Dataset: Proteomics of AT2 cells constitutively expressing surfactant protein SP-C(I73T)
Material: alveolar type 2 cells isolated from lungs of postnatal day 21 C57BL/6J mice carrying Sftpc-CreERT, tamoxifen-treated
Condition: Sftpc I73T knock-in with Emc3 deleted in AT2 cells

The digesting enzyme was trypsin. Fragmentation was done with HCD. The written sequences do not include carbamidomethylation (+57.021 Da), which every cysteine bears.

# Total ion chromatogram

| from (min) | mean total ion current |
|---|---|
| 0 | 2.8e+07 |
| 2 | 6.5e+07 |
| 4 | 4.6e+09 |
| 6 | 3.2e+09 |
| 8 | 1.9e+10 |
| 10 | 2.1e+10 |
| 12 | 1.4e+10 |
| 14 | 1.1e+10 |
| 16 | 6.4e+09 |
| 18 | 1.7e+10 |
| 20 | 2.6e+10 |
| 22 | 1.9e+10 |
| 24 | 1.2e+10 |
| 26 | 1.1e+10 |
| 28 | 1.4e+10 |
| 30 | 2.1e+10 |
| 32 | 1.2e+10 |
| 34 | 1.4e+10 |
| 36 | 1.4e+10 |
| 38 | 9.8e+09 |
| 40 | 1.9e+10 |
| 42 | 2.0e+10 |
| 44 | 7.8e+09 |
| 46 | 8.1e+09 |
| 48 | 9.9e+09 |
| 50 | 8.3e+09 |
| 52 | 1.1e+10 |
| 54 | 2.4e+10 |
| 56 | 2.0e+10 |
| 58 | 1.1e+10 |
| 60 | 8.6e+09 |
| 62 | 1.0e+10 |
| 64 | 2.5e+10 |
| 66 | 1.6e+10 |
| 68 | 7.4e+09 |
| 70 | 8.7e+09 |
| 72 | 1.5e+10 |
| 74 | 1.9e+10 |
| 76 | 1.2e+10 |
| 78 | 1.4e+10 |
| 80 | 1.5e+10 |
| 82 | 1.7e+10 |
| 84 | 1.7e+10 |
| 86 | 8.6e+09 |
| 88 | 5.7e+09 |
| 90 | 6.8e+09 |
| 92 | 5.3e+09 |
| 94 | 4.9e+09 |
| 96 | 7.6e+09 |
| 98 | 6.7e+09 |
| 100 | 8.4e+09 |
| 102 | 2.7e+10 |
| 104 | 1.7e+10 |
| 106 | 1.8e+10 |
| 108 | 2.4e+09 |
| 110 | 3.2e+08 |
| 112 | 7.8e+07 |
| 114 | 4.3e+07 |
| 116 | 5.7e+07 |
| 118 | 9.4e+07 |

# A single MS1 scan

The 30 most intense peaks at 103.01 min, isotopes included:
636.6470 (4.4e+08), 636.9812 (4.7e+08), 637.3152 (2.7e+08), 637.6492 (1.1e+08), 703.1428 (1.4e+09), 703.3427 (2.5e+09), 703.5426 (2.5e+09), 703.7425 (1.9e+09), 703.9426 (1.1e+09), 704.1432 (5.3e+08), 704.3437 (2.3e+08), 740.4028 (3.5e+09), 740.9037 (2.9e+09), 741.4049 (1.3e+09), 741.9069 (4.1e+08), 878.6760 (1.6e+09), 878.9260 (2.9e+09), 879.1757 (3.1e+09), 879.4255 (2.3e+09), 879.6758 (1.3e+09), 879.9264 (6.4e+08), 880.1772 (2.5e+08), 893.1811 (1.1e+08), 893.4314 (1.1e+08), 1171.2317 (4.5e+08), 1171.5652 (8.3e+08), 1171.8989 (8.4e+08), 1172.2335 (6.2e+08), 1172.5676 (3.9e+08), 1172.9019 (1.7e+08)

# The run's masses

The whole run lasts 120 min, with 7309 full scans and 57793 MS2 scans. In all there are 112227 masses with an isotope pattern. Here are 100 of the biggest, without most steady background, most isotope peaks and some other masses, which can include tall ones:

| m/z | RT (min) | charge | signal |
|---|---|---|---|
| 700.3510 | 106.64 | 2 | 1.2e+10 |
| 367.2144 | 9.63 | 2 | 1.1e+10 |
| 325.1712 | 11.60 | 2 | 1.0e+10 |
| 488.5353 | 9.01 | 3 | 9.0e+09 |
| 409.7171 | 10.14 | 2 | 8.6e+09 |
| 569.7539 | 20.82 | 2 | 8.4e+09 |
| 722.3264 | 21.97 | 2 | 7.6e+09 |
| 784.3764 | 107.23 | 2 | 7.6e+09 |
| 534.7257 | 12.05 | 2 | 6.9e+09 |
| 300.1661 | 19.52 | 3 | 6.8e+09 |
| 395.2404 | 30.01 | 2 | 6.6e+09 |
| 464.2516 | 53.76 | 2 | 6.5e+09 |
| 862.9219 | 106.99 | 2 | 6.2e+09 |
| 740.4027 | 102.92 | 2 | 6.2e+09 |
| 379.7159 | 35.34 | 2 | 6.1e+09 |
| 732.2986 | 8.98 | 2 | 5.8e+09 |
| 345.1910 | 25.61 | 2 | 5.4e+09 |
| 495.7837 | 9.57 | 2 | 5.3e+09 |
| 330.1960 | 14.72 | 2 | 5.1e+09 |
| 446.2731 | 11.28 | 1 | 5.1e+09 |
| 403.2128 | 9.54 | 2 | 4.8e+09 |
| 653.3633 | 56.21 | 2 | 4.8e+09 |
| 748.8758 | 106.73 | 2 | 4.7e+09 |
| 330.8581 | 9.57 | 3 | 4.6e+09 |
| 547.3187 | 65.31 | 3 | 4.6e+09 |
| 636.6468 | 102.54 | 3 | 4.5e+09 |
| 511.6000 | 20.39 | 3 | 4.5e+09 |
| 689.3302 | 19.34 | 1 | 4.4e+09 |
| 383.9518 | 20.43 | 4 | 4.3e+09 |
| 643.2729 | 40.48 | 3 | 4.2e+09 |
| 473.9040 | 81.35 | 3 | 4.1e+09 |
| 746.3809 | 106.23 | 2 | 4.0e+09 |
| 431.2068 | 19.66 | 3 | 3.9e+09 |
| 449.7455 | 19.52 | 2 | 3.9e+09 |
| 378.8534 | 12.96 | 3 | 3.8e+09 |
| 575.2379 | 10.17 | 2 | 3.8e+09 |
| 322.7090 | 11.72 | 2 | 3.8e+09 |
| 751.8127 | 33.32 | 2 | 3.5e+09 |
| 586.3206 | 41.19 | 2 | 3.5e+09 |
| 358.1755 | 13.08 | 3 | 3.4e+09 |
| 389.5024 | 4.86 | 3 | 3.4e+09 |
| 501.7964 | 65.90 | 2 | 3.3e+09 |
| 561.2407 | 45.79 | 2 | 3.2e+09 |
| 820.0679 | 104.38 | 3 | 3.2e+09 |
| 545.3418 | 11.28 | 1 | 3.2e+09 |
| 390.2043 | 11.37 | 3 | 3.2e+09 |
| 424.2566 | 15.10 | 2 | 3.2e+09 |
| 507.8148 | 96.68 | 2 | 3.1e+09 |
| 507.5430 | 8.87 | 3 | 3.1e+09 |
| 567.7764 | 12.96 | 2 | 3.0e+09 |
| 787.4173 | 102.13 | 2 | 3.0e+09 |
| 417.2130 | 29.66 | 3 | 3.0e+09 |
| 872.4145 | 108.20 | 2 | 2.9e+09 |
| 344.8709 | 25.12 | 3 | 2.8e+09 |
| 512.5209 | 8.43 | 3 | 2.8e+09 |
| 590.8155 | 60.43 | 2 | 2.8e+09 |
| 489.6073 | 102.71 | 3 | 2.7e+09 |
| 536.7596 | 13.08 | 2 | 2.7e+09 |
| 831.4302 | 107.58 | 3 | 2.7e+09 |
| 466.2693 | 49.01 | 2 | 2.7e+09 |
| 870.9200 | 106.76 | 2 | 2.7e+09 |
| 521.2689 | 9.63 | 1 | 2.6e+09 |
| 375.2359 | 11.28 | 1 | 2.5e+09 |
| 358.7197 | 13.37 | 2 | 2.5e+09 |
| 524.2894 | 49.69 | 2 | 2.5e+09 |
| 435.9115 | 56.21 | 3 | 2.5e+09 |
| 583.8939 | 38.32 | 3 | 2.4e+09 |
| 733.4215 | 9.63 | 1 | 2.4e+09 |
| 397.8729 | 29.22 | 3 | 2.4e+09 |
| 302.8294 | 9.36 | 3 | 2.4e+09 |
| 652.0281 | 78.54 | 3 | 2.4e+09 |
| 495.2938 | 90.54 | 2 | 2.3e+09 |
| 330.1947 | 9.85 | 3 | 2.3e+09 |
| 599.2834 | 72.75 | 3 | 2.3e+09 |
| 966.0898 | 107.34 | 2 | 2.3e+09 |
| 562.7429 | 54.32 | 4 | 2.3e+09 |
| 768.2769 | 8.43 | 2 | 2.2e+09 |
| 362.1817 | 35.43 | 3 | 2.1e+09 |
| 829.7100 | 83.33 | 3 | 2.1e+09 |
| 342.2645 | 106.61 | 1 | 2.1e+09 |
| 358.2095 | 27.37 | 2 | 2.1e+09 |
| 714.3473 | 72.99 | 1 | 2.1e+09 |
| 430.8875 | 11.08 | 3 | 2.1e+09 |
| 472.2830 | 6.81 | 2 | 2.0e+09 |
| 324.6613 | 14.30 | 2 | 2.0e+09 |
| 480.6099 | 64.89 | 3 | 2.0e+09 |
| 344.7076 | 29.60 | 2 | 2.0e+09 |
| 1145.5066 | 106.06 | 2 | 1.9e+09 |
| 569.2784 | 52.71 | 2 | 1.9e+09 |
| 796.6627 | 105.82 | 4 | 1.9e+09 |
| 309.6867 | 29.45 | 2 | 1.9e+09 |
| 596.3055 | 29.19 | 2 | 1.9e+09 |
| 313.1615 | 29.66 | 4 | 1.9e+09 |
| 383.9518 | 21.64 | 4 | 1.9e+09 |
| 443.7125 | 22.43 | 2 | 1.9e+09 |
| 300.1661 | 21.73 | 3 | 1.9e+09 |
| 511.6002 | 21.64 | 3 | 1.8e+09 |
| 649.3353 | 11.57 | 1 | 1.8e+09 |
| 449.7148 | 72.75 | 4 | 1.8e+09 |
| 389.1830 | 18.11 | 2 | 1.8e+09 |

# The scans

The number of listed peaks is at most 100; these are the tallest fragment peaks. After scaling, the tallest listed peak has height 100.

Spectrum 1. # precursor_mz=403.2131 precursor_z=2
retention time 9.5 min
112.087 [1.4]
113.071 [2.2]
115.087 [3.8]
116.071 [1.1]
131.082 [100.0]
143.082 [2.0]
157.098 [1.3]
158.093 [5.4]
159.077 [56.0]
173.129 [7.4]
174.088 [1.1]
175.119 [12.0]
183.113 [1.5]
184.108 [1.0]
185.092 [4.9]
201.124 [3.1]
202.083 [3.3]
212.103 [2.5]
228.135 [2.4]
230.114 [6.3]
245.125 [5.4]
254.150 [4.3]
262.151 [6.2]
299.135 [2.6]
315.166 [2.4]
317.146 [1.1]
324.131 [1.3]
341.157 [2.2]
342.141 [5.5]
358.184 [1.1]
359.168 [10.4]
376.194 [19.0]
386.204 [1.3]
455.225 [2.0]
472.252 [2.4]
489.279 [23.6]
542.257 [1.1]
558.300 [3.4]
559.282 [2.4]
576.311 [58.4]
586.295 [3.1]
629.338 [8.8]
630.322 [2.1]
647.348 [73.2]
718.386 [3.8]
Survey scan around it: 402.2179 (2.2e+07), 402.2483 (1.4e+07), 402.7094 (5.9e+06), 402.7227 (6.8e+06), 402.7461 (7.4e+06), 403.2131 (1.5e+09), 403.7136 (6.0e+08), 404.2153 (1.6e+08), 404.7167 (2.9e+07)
Rank 1: SAASLNSR, 0.99
Source protein: Serine protease 1 (PRSS1, P00760, Bos taurus), a common contaminant
Interpreted peaks: 131.082 (a2), 647.348 (y6), 576.311 (y5), 159.077 (b2), 489.279 (y4), 376.194 (y3), 175.119 (y1), 359.168 (y3-NH3), 629.338 (y6-H2O), 173.129 (internal SL-CO), 230.114 (b3), 262.151 (y2), 158.093 (y1-NH3), 245.125 (y2-NH3), 115.087 (internal AA-CO), 718.386 (y7), 558.300 (y5-H2O), 202.083 (internal NS), 201.124 (internal SL), 299.135 (b4-H2O), 212.103 (b3-H2O), 228.135 (internal LN), 472.252 (y4-NH3), 559.282 (y5-NH3), 315.166 (internal SLN), 630.322 (y6-NH3), 143.082 (internal AA), 183.113 (internal SL-H2O), 112.087 (Imm-R-NH3), 386.204 (internal ASLN), 174.088 (internal NS-CO), 317.146 (b4), 358.184 (y3-H2O)

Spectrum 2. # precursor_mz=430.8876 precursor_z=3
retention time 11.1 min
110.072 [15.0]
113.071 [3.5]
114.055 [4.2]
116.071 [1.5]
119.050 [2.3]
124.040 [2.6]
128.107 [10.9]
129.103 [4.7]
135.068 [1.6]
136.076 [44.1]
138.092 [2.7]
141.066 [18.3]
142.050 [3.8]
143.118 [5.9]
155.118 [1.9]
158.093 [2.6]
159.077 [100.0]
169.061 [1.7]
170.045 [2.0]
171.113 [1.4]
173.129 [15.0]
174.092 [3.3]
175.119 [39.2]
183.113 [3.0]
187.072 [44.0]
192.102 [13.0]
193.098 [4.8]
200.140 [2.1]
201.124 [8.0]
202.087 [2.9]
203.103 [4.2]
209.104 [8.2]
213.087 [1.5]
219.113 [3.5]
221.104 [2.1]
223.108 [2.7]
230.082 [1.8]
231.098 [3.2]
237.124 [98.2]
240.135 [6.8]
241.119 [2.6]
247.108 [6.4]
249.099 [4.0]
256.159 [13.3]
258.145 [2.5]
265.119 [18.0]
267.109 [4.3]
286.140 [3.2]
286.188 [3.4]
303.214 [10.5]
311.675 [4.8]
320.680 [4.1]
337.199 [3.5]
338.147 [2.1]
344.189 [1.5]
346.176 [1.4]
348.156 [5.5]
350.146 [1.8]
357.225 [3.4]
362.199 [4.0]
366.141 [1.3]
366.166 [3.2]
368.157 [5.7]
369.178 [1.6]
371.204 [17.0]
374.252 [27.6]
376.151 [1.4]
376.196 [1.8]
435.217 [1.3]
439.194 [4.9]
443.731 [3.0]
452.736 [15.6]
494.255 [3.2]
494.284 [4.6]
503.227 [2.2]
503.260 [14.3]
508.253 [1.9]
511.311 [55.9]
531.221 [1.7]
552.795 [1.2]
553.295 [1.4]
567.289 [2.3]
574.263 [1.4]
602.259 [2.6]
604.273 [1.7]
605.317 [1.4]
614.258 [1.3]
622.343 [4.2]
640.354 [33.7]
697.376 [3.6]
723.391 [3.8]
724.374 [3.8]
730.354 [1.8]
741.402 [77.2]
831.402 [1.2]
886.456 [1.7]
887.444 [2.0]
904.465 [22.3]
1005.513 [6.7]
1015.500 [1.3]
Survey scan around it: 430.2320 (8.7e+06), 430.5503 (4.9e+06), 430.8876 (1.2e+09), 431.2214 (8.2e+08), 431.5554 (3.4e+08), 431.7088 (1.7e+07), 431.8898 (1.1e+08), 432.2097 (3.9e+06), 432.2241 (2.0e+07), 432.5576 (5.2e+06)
Rank 1: DAVTYTEHAKR, 0.99
Source protein: Histone H4 (H4c1, P62806)
Interpreted peaks: 159.077 (a2), 237.124 (internal TY-CO), 741.402 (y6), 511.311 (y4), 136.076 (Imm-Y), 187.072 (b2), 175.119 (y1), 640.354 (y5), 374.252 (y3), 904.465 (y7), 265.119 (internal TY), 371.204 (y6++), 452.736 (y7++), 110.072 (Imm-H), 173.129 (internal VT-CO), 503.260 (y8++), 256.159 (y4++), 303.214 (y2), 209.104 (internal HA), 201.124 (internal VT), 1005.513 (y8), 247.108 (internal TY-H2O), 143.118 (internal AV-CO), 368.157 (internal TEH), 348.156 (internal TYT-H2O), 439.194 (internal TEHA), 311.675 (y5-H2O++), 494.284 (y4-NH3), 267.109 (internal EH), 622.343 (y5-H2O), 203.103 (internal TE-CO), 320.680 (y5++), 249.099 (internal EH-H2O), 362.199 (y6-H2O++), 724.374 (y6-NH3), 723.391 (y6-H2O), 337.199 (internal HAK), 357.225 (y3-NH3), 286.188 (y2-NH3), 494.255 (y8-H2O++), 231.098 (internal TE), 286.140 (b3), 366.166 (internal TYT), 443.731 (y7-H2O++), 183.113 (internal VT-H2O), 158.093 (y1-NH3), 258.145 (a3), 200.140 (internal AK), 338.147 (internal EHA), 887.444 (y7-NH3), 350.146 (internal TEH-H2O), 531.221 (internal YTEH), 169.061 (b2-H2O), 886.456 (y7-H2O), 369.178 (b4-H2O), 213.087 (internal TE-H2O), 171.113 (internal AV), 553.295 (y9++ iso1), 552.795 (y9++)

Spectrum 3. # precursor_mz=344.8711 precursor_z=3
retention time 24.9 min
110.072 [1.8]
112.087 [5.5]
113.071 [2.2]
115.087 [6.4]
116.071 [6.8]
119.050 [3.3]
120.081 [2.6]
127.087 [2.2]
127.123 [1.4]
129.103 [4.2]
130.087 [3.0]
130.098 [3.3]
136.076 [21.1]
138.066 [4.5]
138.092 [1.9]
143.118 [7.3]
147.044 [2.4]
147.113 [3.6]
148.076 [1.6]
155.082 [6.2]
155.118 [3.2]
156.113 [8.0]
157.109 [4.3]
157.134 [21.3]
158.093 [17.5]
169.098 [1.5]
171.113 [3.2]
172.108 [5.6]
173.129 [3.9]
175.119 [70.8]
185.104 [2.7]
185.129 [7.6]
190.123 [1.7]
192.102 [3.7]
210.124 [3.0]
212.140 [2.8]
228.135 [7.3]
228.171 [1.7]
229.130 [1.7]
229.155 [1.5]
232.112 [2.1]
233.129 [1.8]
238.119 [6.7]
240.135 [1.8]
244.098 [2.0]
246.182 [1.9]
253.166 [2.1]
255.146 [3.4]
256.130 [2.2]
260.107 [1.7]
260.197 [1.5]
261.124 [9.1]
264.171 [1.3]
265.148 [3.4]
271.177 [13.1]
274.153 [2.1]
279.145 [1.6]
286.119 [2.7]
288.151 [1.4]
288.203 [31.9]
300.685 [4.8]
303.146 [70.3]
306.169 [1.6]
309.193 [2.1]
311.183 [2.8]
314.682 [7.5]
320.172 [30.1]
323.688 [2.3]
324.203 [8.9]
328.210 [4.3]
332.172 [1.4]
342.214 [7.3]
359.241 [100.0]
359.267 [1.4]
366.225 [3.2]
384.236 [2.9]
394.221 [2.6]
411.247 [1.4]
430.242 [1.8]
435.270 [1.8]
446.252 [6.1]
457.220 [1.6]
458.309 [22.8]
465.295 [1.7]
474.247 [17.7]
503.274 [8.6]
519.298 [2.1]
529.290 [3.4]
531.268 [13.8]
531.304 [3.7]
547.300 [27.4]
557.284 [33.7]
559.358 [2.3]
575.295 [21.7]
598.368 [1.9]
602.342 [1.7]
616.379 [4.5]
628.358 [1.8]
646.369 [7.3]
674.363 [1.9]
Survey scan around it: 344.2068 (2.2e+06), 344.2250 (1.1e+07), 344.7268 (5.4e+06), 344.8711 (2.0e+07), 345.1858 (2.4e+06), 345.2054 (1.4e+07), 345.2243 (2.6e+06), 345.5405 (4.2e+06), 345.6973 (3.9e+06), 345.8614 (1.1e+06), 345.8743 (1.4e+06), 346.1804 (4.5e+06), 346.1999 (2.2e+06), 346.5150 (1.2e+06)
Rank 1: YRPGTVALR, 0.99
Source protein: Histone H3.1 (H3c1, P68433) (or a close relative)
Interpreted peaks: 359.241 (y3), 175.119 (y1), 303.146 (b2-NH3), 557.284 (b5-H2O), 288.203 (y2), 320.172 (b2), 547.300 (a5), 458.309 (y4), 575.295 (b5), 157.134 (internal AL-CO), 136.076 (Imm-Y), 474.247 (b4), 158.093 (y1-NH3), 271.177 (y2-NH3), 185.129 (internal AL), 342.214 (y3-NH3), 143.118 (internal VA-CO), 646.369 (a6), 238.119 (internal PGT-H2O), 155.082 (internal PG), 446.252 (a4), 112.087 (Imm-R-NH3), 616.379 (y6), 157.109 (y1-H2O), 171.113 (internal VA), 311.183 (internal RPG), 559.358 (y5), 256.130 (internal PGT), 127.087 (internal PG-CO), 598.368 (y6-H2O), 674.363 (b6), 435.270 (y8++), 279.145 (b5-H2O++), 457.220 (b4-NH3), 288.151 (b5++)

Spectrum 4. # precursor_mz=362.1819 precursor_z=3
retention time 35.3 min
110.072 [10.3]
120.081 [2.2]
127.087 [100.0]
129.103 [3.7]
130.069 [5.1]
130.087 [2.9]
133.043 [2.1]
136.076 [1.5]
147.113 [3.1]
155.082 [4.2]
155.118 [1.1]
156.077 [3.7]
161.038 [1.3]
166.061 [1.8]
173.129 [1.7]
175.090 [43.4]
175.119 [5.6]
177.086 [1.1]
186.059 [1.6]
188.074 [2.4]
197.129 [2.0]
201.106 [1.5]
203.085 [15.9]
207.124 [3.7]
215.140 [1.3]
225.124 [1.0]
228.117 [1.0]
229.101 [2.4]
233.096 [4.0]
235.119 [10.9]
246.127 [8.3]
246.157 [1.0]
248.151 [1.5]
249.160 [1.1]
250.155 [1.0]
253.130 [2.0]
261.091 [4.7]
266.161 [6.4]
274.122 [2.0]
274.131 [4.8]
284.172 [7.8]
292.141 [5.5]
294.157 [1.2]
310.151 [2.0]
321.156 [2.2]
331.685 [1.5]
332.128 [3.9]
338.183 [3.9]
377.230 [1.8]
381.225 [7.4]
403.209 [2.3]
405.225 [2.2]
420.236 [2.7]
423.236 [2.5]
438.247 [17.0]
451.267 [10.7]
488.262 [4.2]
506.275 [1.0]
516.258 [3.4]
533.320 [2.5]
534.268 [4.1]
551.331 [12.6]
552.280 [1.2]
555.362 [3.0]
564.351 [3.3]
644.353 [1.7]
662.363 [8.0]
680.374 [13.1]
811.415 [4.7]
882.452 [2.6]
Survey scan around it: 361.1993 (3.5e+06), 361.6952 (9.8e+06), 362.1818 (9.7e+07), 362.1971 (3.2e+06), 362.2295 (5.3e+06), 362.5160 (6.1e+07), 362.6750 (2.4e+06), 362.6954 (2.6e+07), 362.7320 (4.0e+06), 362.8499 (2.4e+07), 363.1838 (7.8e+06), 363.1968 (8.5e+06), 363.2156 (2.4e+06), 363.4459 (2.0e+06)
Rank 1: AMAMELGPHK, 0.99
Source protein: Carbonyl reductase [NADPH] 2 (Cbr2, P08074)
Interpreted peaks: 175.090 (a2), 438.247 (y4), 203.085 (b2), 680.374 (y6), 551.331 (y5), 110.072 (Imm-H), 246.127 (a3), 662.363 (y6-H2O), 284.172 (y2), 381.225 (y3), 266.161 (y2-H2O), 292.141 (internal GPH), 811.415 (y7), 332.128 (internal AME), 129.103 (y1-H2O), 147.113 (y1), 130.087 (y1-NH3), 420.236 (y4-H2O), 882.452 (y8), 405.225 (internal LGPH), 274.122 (b3), 331.685 (y6-H2O++)

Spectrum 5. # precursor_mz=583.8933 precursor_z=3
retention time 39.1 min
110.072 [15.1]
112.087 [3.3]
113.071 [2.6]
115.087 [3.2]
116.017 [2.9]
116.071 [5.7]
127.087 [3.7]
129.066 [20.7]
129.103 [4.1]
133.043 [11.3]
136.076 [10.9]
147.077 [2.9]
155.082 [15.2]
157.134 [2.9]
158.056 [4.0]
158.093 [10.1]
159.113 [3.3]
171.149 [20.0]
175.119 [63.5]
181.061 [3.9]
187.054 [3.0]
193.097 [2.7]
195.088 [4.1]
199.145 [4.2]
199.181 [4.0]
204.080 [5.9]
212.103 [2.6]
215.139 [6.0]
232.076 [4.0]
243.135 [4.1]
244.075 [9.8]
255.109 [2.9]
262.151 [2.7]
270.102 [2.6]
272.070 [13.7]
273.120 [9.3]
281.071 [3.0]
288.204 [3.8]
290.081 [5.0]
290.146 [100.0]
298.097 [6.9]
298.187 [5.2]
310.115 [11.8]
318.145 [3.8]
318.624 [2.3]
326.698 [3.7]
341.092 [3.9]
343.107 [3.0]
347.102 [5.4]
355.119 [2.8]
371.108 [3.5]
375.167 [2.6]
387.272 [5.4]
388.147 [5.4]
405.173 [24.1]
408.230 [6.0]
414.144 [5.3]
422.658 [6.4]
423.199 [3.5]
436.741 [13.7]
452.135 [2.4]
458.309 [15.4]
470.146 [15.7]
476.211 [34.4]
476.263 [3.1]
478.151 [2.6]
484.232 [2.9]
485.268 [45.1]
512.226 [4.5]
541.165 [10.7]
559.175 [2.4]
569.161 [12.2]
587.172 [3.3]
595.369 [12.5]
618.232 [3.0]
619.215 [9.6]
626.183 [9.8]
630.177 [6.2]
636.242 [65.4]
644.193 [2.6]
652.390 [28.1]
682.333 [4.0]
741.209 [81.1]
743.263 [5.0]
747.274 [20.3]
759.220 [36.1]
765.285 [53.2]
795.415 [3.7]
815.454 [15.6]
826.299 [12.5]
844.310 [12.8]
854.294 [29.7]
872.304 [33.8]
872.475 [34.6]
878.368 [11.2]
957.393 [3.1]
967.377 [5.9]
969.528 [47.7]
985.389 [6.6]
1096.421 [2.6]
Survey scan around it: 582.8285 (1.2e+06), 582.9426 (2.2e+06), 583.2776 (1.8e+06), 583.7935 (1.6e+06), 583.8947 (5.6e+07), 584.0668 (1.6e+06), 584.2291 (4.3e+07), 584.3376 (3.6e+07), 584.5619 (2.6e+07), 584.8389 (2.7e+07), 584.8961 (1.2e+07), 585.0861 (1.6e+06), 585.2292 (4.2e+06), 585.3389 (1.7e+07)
Rank 1: ECCHGDLLECADDR, 0.99
Source protein: Albumin (ALB, P02769, Bos taurus), a common contaminant
Interpreted peaks: 290.146 (y2), 741.209 (b6-H2O), 636.242 (y5), 175.119 (y1), 765.285 (y6), 759.220 (b6), 476.211 (y4), 872.304 (b7), 854.294 (b7-H2O), 405.173 (y3), 747.274 (y6-H2O), 470.146 (internal CHGD), 110.072 (Imm-H), 272.070 (b2-H2O), 844.310 (a7), 569.161 (b4-H2O), 310.115 (y5-NH3++), 133.043 (Imm-C(cam)), 878.368 (y7), 158.093 (y1-NH3), 626.183 (b5-H2O), 619.215 (y5-NH3), 273.120 (y2-NH3), 298.097 (internal CH), 985.389 (b8), 215.139 (internal LE-CO), 967.377 (b8-H2O), 204.080 (internal CA-CO), 347.102 (internal CAD), 388.147 (y3-NH3), 290.081 (b2), 243.135 (internal LE), 195.088 (internal HG), 232.076 (internal CA), 423.199 (internal HGDL), 371.108 (b6-H2O++), 587.172 (b4), 112.087 (Imm-R-NH3), 957.393 (a8), 618.232 (y5-H2O), 355.119 (internal CHG), 270.102 (internal CH-CO), 1096.421 (b9-H2O), 644.193 (b5), 559.175 (a4), 318.624 (y5++)

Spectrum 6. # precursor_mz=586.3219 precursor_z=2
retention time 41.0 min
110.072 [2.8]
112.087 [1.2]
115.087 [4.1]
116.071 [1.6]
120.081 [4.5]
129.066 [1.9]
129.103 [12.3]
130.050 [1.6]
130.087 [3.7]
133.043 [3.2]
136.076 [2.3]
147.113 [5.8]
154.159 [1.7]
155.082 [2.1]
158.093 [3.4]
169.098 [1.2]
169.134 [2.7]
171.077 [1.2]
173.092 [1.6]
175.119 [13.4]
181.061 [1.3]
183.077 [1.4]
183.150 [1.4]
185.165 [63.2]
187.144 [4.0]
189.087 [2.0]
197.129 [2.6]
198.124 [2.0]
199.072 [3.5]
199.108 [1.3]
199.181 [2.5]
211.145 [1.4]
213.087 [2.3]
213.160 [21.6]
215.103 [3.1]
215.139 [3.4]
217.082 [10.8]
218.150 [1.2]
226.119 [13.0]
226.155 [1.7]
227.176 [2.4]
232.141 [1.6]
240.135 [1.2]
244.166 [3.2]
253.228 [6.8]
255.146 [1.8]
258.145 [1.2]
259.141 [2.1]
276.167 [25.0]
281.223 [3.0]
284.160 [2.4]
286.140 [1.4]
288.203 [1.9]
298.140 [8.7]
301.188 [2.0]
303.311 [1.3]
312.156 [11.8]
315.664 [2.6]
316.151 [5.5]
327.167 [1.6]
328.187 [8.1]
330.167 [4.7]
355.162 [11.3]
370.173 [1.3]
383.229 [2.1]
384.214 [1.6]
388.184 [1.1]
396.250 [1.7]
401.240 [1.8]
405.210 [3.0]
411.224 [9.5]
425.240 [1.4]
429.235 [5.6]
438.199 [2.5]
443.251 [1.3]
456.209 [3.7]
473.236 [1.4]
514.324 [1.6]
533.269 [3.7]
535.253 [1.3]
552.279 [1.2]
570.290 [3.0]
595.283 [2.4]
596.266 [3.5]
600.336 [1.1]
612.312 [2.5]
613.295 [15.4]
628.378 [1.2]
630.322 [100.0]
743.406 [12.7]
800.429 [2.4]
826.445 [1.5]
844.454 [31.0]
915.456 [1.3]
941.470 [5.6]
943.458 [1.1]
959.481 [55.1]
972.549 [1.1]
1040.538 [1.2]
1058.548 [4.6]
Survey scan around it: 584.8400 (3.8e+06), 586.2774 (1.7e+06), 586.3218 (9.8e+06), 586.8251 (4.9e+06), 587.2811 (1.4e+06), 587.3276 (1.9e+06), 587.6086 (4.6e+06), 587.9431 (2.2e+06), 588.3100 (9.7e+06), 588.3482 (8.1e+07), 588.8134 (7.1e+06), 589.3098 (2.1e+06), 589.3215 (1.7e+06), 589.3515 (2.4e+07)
Rank 1: LVDTLPQETR, 0.99
Source protein: Uteroglobin (Scgb1a1, Q06318)
Interpreted peaks: 630.322 (y5), 185.165 (a2), 959.481 (y8), 844.454 (y7), 276.167 (y2), 213.160 (b2), 613.295 (y5-NH3), 175.119 (y1), 226.119 (internal PQ), 743.406 (y6), 312.156 (internal DTL-H2O), 355.162 (internal PQE), 217.082 (internal DT), 411.224 (b4-H2O), 298.140 (internal VDT-H2O), 328.187 (b3), 941.470 (y8-H2O), 429.235 (b4), 316.151 (internal VDT), 330.167 (internal DTL), 1058.548 (y9), 187.144 (internal TL-CO), 533.269 (y4), 456.209 (internal PQET), 199.072 (internal DT-H2O), 215.139 (internal TL), 158.093 (y1-NH3), 215.103 (internal VD), 405.210 (y3), 197.129 (internal TL-H2O), 315.664 (y5++), 612.312 (y5-H2O), 259.141 (y2-NH3), 189.087 (internal DT-CO), 198.124 (internal PQ-CO), 401.240 (a4), 826.445 (y7-H2O), 211.145 (internal LP), 183.150 (internal LP-CO), 1040.538 (y9-H2O), 112.087 (Imm-R-NH3), 388.184 (y3-NH3)

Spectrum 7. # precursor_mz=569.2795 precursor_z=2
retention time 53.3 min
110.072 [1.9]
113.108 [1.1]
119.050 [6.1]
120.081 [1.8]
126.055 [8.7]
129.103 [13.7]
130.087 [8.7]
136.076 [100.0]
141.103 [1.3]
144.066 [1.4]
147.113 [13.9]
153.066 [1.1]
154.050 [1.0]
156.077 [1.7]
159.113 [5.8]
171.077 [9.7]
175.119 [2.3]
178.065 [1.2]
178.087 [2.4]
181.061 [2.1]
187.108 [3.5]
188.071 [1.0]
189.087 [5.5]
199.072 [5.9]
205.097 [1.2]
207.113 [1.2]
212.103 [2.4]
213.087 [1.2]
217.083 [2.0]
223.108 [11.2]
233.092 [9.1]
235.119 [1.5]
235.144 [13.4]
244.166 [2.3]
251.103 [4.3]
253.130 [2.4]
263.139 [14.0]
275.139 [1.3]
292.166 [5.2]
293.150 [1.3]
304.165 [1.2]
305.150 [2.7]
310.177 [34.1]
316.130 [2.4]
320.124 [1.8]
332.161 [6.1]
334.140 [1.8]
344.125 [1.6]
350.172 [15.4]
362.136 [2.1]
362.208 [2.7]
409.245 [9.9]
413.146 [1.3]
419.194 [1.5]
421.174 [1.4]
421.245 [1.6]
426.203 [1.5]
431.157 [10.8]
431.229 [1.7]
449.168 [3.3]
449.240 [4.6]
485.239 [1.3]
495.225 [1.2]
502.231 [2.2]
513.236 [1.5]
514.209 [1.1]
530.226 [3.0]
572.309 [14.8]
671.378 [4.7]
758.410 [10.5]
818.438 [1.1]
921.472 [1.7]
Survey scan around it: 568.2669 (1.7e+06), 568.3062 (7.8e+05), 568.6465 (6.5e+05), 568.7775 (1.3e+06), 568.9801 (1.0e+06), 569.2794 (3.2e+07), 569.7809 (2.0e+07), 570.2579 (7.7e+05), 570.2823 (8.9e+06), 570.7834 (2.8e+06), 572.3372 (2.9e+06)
Rank 1: ESYSVYVYK, 0.99
Source protein: Histone H2B type 1-C/E/G (H2bc4, Q6ZWY9) (or a close relative)
Interpreted peaks: 136.076 (Imm-Y), 310.177 (y2), 350.172 (internal YSV), 572.309 (y4), 263.139 (internal VY), 147.113 (y1), 129.103 (y1-H2O), 235.144 (internal VY-CO), 223.108 (internal SY-CO), 758.410 (y6), 409.245 (y3), 233.092 (internal SY-H2O), 130.087 (y1-NH3), 332.161 (internal YSV-H2O), 199.072 (b2-H2O), 159.113 (internal SV-CO), 189.087 (a2), 292.166 (y2-H2O), 671.378 (y5), 449.240 (internal SVYV), 251.103 (internal SY), 187.108 (internal SV), 449.168 (b4-H2O), 362.208 (internal VYV), 362.136 (b3-H2O), 217.083 (b2), 921.472 (y7), 513.236 (internal YSVY), 426.203 (internal YVY), 293.150 (y2-NH3)

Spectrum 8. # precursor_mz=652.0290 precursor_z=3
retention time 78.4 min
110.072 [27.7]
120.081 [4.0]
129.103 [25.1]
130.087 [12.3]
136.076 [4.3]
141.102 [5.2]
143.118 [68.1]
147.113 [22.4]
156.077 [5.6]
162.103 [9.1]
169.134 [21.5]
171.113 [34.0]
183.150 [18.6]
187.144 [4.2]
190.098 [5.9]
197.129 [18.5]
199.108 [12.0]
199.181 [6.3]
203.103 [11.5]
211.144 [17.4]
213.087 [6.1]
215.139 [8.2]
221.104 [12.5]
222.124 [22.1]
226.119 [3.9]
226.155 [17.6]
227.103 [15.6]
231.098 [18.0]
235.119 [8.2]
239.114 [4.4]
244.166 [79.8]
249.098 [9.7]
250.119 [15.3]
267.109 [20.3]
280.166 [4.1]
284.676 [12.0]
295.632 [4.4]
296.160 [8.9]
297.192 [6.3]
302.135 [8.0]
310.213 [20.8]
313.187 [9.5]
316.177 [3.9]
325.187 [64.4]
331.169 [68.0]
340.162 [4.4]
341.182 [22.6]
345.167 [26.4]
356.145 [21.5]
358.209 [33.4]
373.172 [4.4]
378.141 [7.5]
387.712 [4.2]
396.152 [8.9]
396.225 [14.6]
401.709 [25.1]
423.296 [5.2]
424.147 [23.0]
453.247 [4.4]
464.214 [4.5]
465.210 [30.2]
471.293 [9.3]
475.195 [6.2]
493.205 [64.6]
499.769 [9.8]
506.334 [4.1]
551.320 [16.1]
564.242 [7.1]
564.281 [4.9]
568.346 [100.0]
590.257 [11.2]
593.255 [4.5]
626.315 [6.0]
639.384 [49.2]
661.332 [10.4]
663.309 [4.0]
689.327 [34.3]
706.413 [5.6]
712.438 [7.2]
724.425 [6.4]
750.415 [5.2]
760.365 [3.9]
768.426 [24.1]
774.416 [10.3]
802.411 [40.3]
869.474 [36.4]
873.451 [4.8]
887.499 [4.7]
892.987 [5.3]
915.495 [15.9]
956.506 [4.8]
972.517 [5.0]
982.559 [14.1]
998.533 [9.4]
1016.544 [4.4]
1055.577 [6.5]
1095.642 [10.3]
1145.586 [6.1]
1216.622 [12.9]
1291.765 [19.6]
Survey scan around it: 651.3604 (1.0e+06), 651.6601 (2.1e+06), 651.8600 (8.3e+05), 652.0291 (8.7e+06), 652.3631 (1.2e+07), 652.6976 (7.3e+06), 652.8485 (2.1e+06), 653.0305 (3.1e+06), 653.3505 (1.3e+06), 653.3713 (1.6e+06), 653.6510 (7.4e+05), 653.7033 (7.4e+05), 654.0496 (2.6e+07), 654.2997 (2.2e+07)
Rank 1: VAPEEHPVLLTEAPLNPK, 0.98
Source protein: Actin, cytoplasmic 1 (Actb, P60710) (or a close relative)
Interpreted peaks: 568.346 (y5), 244.166 (y2), 143.118 (a2), 493.205 (internal PEEH), 325.187 (internal PLN), 639.384 (y6), 869.474 (y8), 689.327 (internal PEEHPV), 171.113 (b2), 358.209 (y3), 110.072 (Imm-H), 129.103 (y1-H2O), 768.426 (y7), 341.182 (y3-NH3), 147.113 (y1), 356.145 (internal PEE), 310.213 (internal PVL), 1291.765 (y12), 226.155 (y2-H2O), 551.320 (y5-NH3), 396.225 (internal APLN), 982.559 (y9), 130.087 (y1-NH3), 284.676 (y5++), 590.257 (internal PEEHP), 1095.642 (y10), 471.293 (y4), 396.152 (internal EEH), 302.135 (internal TEA), 378.141 (internal EEH-H2O), 750.415 (y7-H2O), 423.296 (internal PVLL), 972.517 (b9), 663.309 (b6), 760.365 (b7)

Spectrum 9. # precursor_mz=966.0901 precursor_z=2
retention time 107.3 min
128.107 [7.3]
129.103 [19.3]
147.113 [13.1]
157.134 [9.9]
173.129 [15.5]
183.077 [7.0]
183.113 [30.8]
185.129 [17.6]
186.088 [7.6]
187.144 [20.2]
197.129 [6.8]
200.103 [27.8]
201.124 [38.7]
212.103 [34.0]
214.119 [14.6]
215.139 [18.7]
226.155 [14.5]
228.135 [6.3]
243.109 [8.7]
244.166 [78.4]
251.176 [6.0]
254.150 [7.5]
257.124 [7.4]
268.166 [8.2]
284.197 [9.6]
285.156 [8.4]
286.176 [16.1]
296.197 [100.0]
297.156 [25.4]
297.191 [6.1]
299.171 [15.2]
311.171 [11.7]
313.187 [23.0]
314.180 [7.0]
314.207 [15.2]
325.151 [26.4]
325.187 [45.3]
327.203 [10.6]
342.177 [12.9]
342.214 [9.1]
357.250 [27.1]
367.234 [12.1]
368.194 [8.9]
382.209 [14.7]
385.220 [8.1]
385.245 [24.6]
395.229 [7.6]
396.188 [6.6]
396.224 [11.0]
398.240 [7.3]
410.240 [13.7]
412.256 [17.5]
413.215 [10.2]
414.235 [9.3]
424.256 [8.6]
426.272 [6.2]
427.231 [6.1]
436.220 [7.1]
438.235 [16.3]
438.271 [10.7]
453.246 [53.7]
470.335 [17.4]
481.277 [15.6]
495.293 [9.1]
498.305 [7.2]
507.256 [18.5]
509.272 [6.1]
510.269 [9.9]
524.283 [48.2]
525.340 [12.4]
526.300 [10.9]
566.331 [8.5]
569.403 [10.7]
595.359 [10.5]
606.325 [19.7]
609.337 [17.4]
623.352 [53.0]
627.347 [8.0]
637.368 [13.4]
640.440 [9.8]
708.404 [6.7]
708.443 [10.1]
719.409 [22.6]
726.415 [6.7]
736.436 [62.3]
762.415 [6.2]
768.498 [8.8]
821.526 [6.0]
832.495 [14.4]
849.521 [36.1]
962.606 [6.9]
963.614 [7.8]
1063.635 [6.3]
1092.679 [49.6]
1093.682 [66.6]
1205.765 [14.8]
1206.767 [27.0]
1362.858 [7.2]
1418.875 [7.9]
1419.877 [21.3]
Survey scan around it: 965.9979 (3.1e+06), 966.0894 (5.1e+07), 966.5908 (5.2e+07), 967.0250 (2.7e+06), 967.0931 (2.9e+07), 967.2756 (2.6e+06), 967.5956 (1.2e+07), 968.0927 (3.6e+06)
Rank 1: VTIAQGGVLPNIQAVLLPK, 0.99
Source protein: Histone H2A type 1-B (H2ac4, C0HKE1) (or a close relative)
Interpreted peaks: 296.197 (b3-H2O), 244.166 (y2), 1093.682 (y10 iso1), 453.246 (internal PNIQ), 623.352 (internal PNIQAV), 1092.679 (y10), 524.283 (internal PNIQA), 325.187 (internal LPN), 201.124 (b2), 183.113 (b2-H2O), 357.250 (y3), 385.245 (b4), 313.187 (internal IAQ), 129.103 (y1-H2O), 412.256 (internal IQAV), 470.335 (y4), 609.337 (b7-H2O), 286.176 (internal TIA), 173.129 (a2), 314.207 (b3), 299.171 (internal QAV), 1205.765 (y11), 214.119 (internal GGV), 226.155 (y2-H2O), 147.113 (y1), 342.177 (internal QGGV), 367.234 (b4-H2O), 569.403 (y5), 438.271 (internal LPNI), 327.203 (internal GGVL), 640.440 (y6), 284.197 (internal AVL), 414.235 (internal TIAQ), 495.293 (b5-H2O), 768.498 (y7), 243.109 (internal QGG), 424.256 (internal VLPN), 268.166 (internal TIA-H2O), 627.347 (b7), 1418.875 (y14), 257.124 (internal AQG), 726.415 (b8), 708.404 (b8-H2O), 427.231 (internal NIQA)

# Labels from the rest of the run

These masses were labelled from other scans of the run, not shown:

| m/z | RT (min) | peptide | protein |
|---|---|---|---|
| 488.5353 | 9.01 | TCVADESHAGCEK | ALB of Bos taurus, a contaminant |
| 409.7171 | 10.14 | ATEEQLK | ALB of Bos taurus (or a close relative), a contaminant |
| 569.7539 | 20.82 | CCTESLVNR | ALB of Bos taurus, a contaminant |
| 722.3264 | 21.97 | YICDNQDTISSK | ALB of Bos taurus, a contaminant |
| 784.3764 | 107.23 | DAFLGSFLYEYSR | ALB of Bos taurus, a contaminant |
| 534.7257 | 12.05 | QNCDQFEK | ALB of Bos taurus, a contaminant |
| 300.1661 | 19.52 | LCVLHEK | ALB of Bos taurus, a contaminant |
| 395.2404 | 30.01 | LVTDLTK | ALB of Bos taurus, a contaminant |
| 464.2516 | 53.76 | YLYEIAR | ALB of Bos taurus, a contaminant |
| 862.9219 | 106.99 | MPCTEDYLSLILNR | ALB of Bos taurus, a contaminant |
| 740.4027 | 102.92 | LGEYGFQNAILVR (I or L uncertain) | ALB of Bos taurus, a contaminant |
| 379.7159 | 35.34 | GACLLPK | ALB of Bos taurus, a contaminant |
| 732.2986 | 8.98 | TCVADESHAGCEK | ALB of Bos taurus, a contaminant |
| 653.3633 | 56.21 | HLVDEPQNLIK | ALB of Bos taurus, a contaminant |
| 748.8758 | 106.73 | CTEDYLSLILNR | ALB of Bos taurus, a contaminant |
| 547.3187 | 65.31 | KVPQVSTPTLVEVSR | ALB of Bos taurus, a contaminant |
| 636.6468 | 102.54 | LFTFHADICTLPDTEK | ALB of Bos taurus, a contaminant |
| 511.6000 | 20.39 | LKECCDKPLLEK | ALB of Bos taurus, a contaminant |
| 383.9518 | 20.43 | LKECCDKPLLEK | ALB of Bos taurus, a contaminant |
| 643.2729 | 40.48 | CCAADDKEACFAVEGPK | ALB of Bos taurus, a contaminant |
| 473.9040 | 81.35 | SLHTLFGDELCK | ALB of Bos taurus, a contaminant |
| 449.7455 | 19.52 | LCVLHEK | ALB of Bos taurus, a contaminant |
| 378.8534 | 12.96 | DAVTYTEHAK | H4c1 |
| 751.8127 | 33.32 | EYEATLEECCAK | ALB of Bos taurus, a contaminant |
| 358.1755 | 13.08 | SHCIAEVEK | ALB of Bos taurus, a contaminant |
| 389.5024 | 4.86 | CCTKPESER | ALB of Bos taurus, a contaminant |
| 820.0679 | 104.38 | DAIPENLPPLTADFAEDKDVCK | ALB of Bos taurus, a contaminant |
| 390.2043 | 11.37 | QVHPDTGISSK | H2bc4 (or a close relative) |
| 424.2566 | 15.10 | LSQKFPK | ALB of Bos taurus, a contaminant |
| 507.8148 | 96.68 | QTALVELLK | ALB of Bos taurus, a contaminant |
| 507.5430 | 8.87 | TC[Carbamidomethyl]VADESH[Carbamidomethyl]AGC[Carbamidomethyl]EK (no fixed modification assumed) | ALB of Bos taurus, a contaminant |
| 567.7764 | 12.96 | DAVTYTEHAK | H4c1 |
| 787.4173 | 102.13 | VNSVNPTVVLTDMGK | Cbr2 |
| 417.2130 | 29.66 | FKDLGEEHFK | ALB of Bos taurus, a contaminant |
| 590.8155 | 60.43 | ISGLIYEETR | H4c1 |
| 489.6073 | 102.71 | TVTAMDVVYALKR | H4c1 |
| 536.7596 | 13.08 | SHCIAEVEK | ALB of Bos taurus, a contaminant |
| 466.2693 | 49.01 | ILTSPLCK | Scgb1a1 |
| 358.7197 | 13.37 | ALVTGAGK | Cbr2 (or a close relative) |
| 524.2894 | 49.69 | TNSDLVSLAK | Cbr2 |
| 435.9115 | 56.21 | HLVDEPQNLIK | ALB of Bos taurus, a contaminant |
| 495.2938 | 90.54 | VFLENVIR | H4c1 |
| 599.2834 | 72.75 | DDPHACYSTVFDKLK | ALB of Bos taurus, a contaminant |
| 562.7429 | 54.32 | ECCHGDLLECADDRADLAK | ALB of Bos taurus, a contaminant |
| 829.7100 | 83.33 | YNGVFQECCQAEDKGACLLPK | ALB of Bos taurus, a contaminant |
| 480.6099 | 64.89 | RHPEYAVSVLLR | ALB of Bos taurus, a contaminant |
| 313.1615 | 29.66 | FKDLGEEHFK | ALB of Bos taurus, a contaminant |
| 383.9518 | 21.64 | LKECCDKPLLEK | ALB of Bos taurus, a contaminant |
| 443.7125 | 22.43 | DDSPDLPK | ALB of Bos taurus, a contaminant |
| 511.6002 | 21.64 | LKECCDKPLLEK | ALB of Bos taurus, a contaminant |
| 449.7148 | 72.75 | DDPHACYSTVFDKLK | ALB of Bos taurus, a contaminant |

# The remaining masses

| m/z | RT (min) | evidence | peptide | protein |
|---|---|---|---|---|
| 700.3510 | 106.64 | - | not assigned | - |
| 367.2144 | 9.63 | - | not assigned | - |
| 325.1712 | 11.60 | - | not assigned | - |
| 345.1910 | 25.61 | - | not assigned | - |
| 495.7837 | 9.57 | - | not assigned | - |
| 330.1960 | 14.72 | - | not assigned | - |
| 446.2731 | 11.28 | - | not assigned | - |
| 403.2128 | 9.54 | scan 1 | SAASLNSR | PRSS1 of Bos taurus, a contaminant |
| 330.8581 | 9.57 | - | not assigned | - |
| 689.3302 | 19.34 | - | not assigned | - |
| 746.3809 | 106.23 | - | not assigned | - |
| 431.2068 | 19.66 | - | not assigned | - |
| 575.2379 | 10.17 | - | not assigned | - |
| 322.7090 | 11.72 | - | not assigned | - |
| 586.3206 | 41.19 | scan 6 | LVDTLPQETR | Scgb1a1 |
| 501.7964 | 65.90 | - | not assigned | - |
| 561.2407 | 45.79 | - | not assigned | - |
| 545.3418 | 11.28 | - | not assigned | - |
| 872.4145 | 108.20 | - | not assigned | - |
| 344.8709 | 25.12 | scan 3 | YRPGTVALR | H3c1 (or a close relative) |
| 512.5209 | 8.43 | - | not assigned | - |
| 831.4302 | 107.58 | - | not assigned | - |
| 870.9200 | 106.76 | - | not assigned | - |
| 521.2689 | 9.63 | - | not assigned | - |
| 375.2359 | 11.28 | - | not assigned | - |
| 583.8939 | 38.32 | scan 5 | ECCHGDLLECADDR | ALB of Bos taurus, a contaminant |
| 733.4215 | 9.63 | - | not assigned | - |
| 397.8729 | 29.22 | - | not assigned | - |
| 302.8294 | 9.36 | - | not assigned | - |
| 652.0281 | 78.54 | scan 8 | VAPEEHPVLLTEAPLNPK | Actb (or a close relative) |
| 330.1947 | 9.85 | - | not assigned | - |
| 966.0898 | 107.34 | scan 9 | VTIAQGGVLPNIQAVLLPK | H2ac4 (or a close relative) |
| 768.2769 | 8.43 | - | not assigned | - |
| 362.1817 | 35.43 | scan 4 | AMAMELGPHK | Cbr2 |
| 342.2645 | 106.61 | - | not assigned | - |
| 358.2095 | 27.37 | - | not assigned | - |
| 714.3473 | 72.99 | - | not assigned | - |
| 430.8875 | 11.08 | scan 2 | DAVTYTEHAKR | H4c1 |
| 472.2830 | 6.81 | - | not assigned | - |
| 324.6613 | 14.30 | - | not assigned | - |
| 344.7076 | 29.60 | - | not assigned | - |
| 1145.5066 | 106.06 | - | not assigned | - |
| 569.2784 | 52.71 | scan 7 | ESYSVYVYK | H2bc4 (or a close relative) |
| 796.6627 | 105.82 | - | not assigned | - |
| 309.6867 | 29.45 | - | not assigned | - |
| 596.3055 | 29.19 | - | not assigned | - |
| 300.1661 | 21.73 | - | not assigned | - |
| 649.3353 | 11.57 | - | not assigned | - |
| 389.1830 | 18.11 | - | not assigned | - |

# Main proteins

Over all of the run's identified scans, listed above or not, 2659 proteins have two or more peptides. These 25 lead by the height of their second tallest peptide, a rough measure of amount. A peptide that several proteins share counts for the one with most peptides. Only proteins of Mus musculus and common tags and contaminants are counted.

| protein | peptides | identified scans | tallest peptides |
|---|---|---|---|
| Albumin (ALB, P02769, Bos taurus), a common contaminant | 288 | 2361 | 9.0e+09 8.6e+09 8.4e+09 |
| Histone H4 (H4c1, P62806) | 24 | 114 | 3.8e+09 3.4e+09 2.8e+09 |
| Histone H2B type 1-C/E/G (H2bc4, Q6ZWY9) (or a close relative) | 19 | 70 | 4.8e+09 3.2e+09 2.4e+09 |
| Uteroglobin (Scgb1a1, Q06318) | 6 | 21 | 3.5e+09 2.7e+09 6.5e+08 |
| Carbonyl reductase [NADPH] 2 (Cbr2, P08074) | 47 | 220 | 3.0e+09 2.5e+09 2.5e+09 |
| Actin, cytoplasmic 1 (Actb, P60710) | 55 | 136 | 4.3e+09 2.4e+09 1.7e+09 |
| Histone H2A type 1-B (H2ac4, C0HKE1) (or a close relative) | 14 | 59 | 2.5e+09 2.3e+09 9.8e+08 |
| Histone H3.1 (H3c1, P68433) | 15 | 47 | 2.8e+09 2.0e+09 1.9e+09 |
| Methanethiol oxidase (Selenbp1, P17563) | 41 | 96 | 1.4e+09 1.3e+09 7.7e+08 |
| Serine protease 1 (PRSS1, P00760, Bos taurus), a common contaminant | 18 | 51 | 4.8e+09 1.3e+09 8.2e+08 |
| Histone H1.0 (H1-0, P10922) | 8 | 18 | 1.5e+09 8.9e+08 2.2e+08 |
| Histone H1.2 (H1-2, P15864) | 25 | 46 | 3.1e+09 6.8e+08 4.9e+08 |
| Aldehyde dehydrogenase, mitochondrial (Aldh2, P47738) | 31 | 48 | 7.3e+08 6.6e+08 5.4e+08 |
| Carboxylesterase 1D (Ces1d, Q8VCT4) | 36 | 54 | 1.3e+09 6.4e+08 6.1e+08 |
| Peroxiredoxin-6 (Prdx6, O08709) | 27 | 46 | 6.2e+08 6.2e+08 5.6e+08 |
| Chitinase-like protein 4 (Chil4, Q91Z98) | 35 | 59 | 7.6e+08 5.9e+08 5.1e+08 |
| Elongation factor 1-alpha 1 (Eef1a1, P10126) | 33 | 59 | 1.0e+09 5.6e+08 4.5e+08 |
| Peptidyl-prolyl cis-trans isomerase A (Ppia, P17742) | 16 | 30 | 1.1e+09 5.5e+08 4.4e+08 |
| ADP/ATP translocase 2 (Slc25a5, P51881) | 27 | 44 | 6.4e+08 5.2e+08 4.9e+08 |
| Tubulin beta-4B chain (Tubb4b, P68372) | 34 | 74 | 5.2e+08 5.1e+08 2.7e+08 |
| Histone H1.4 (H1-4, P43274) | 11 | 13 | 5.6e+08 5.1e+08 5.0e+08 |
| 14-3-3 protein theta (Ywhaq, P68254) | 14 | 16 | 7.6e+08 4.7e+08 1.2e+08 |
| Histone H1.5 (H1-5, P43276) | 12 | 21 | 5.4e+08 4.6e+08 2.8e+08 |
| SEC14-like 3 (S. cerevisiae) (Sec14l3, Q5SQ27) | 28 | 48 | 6.0e+08 4.5e+08 4.3e+08 |
| Glyceraldehyde-3-phosphate dehydrogenase (Gapdh, P16858) | 30 | 52 | 4.3e+08 4.0e+08 3.0e+08 |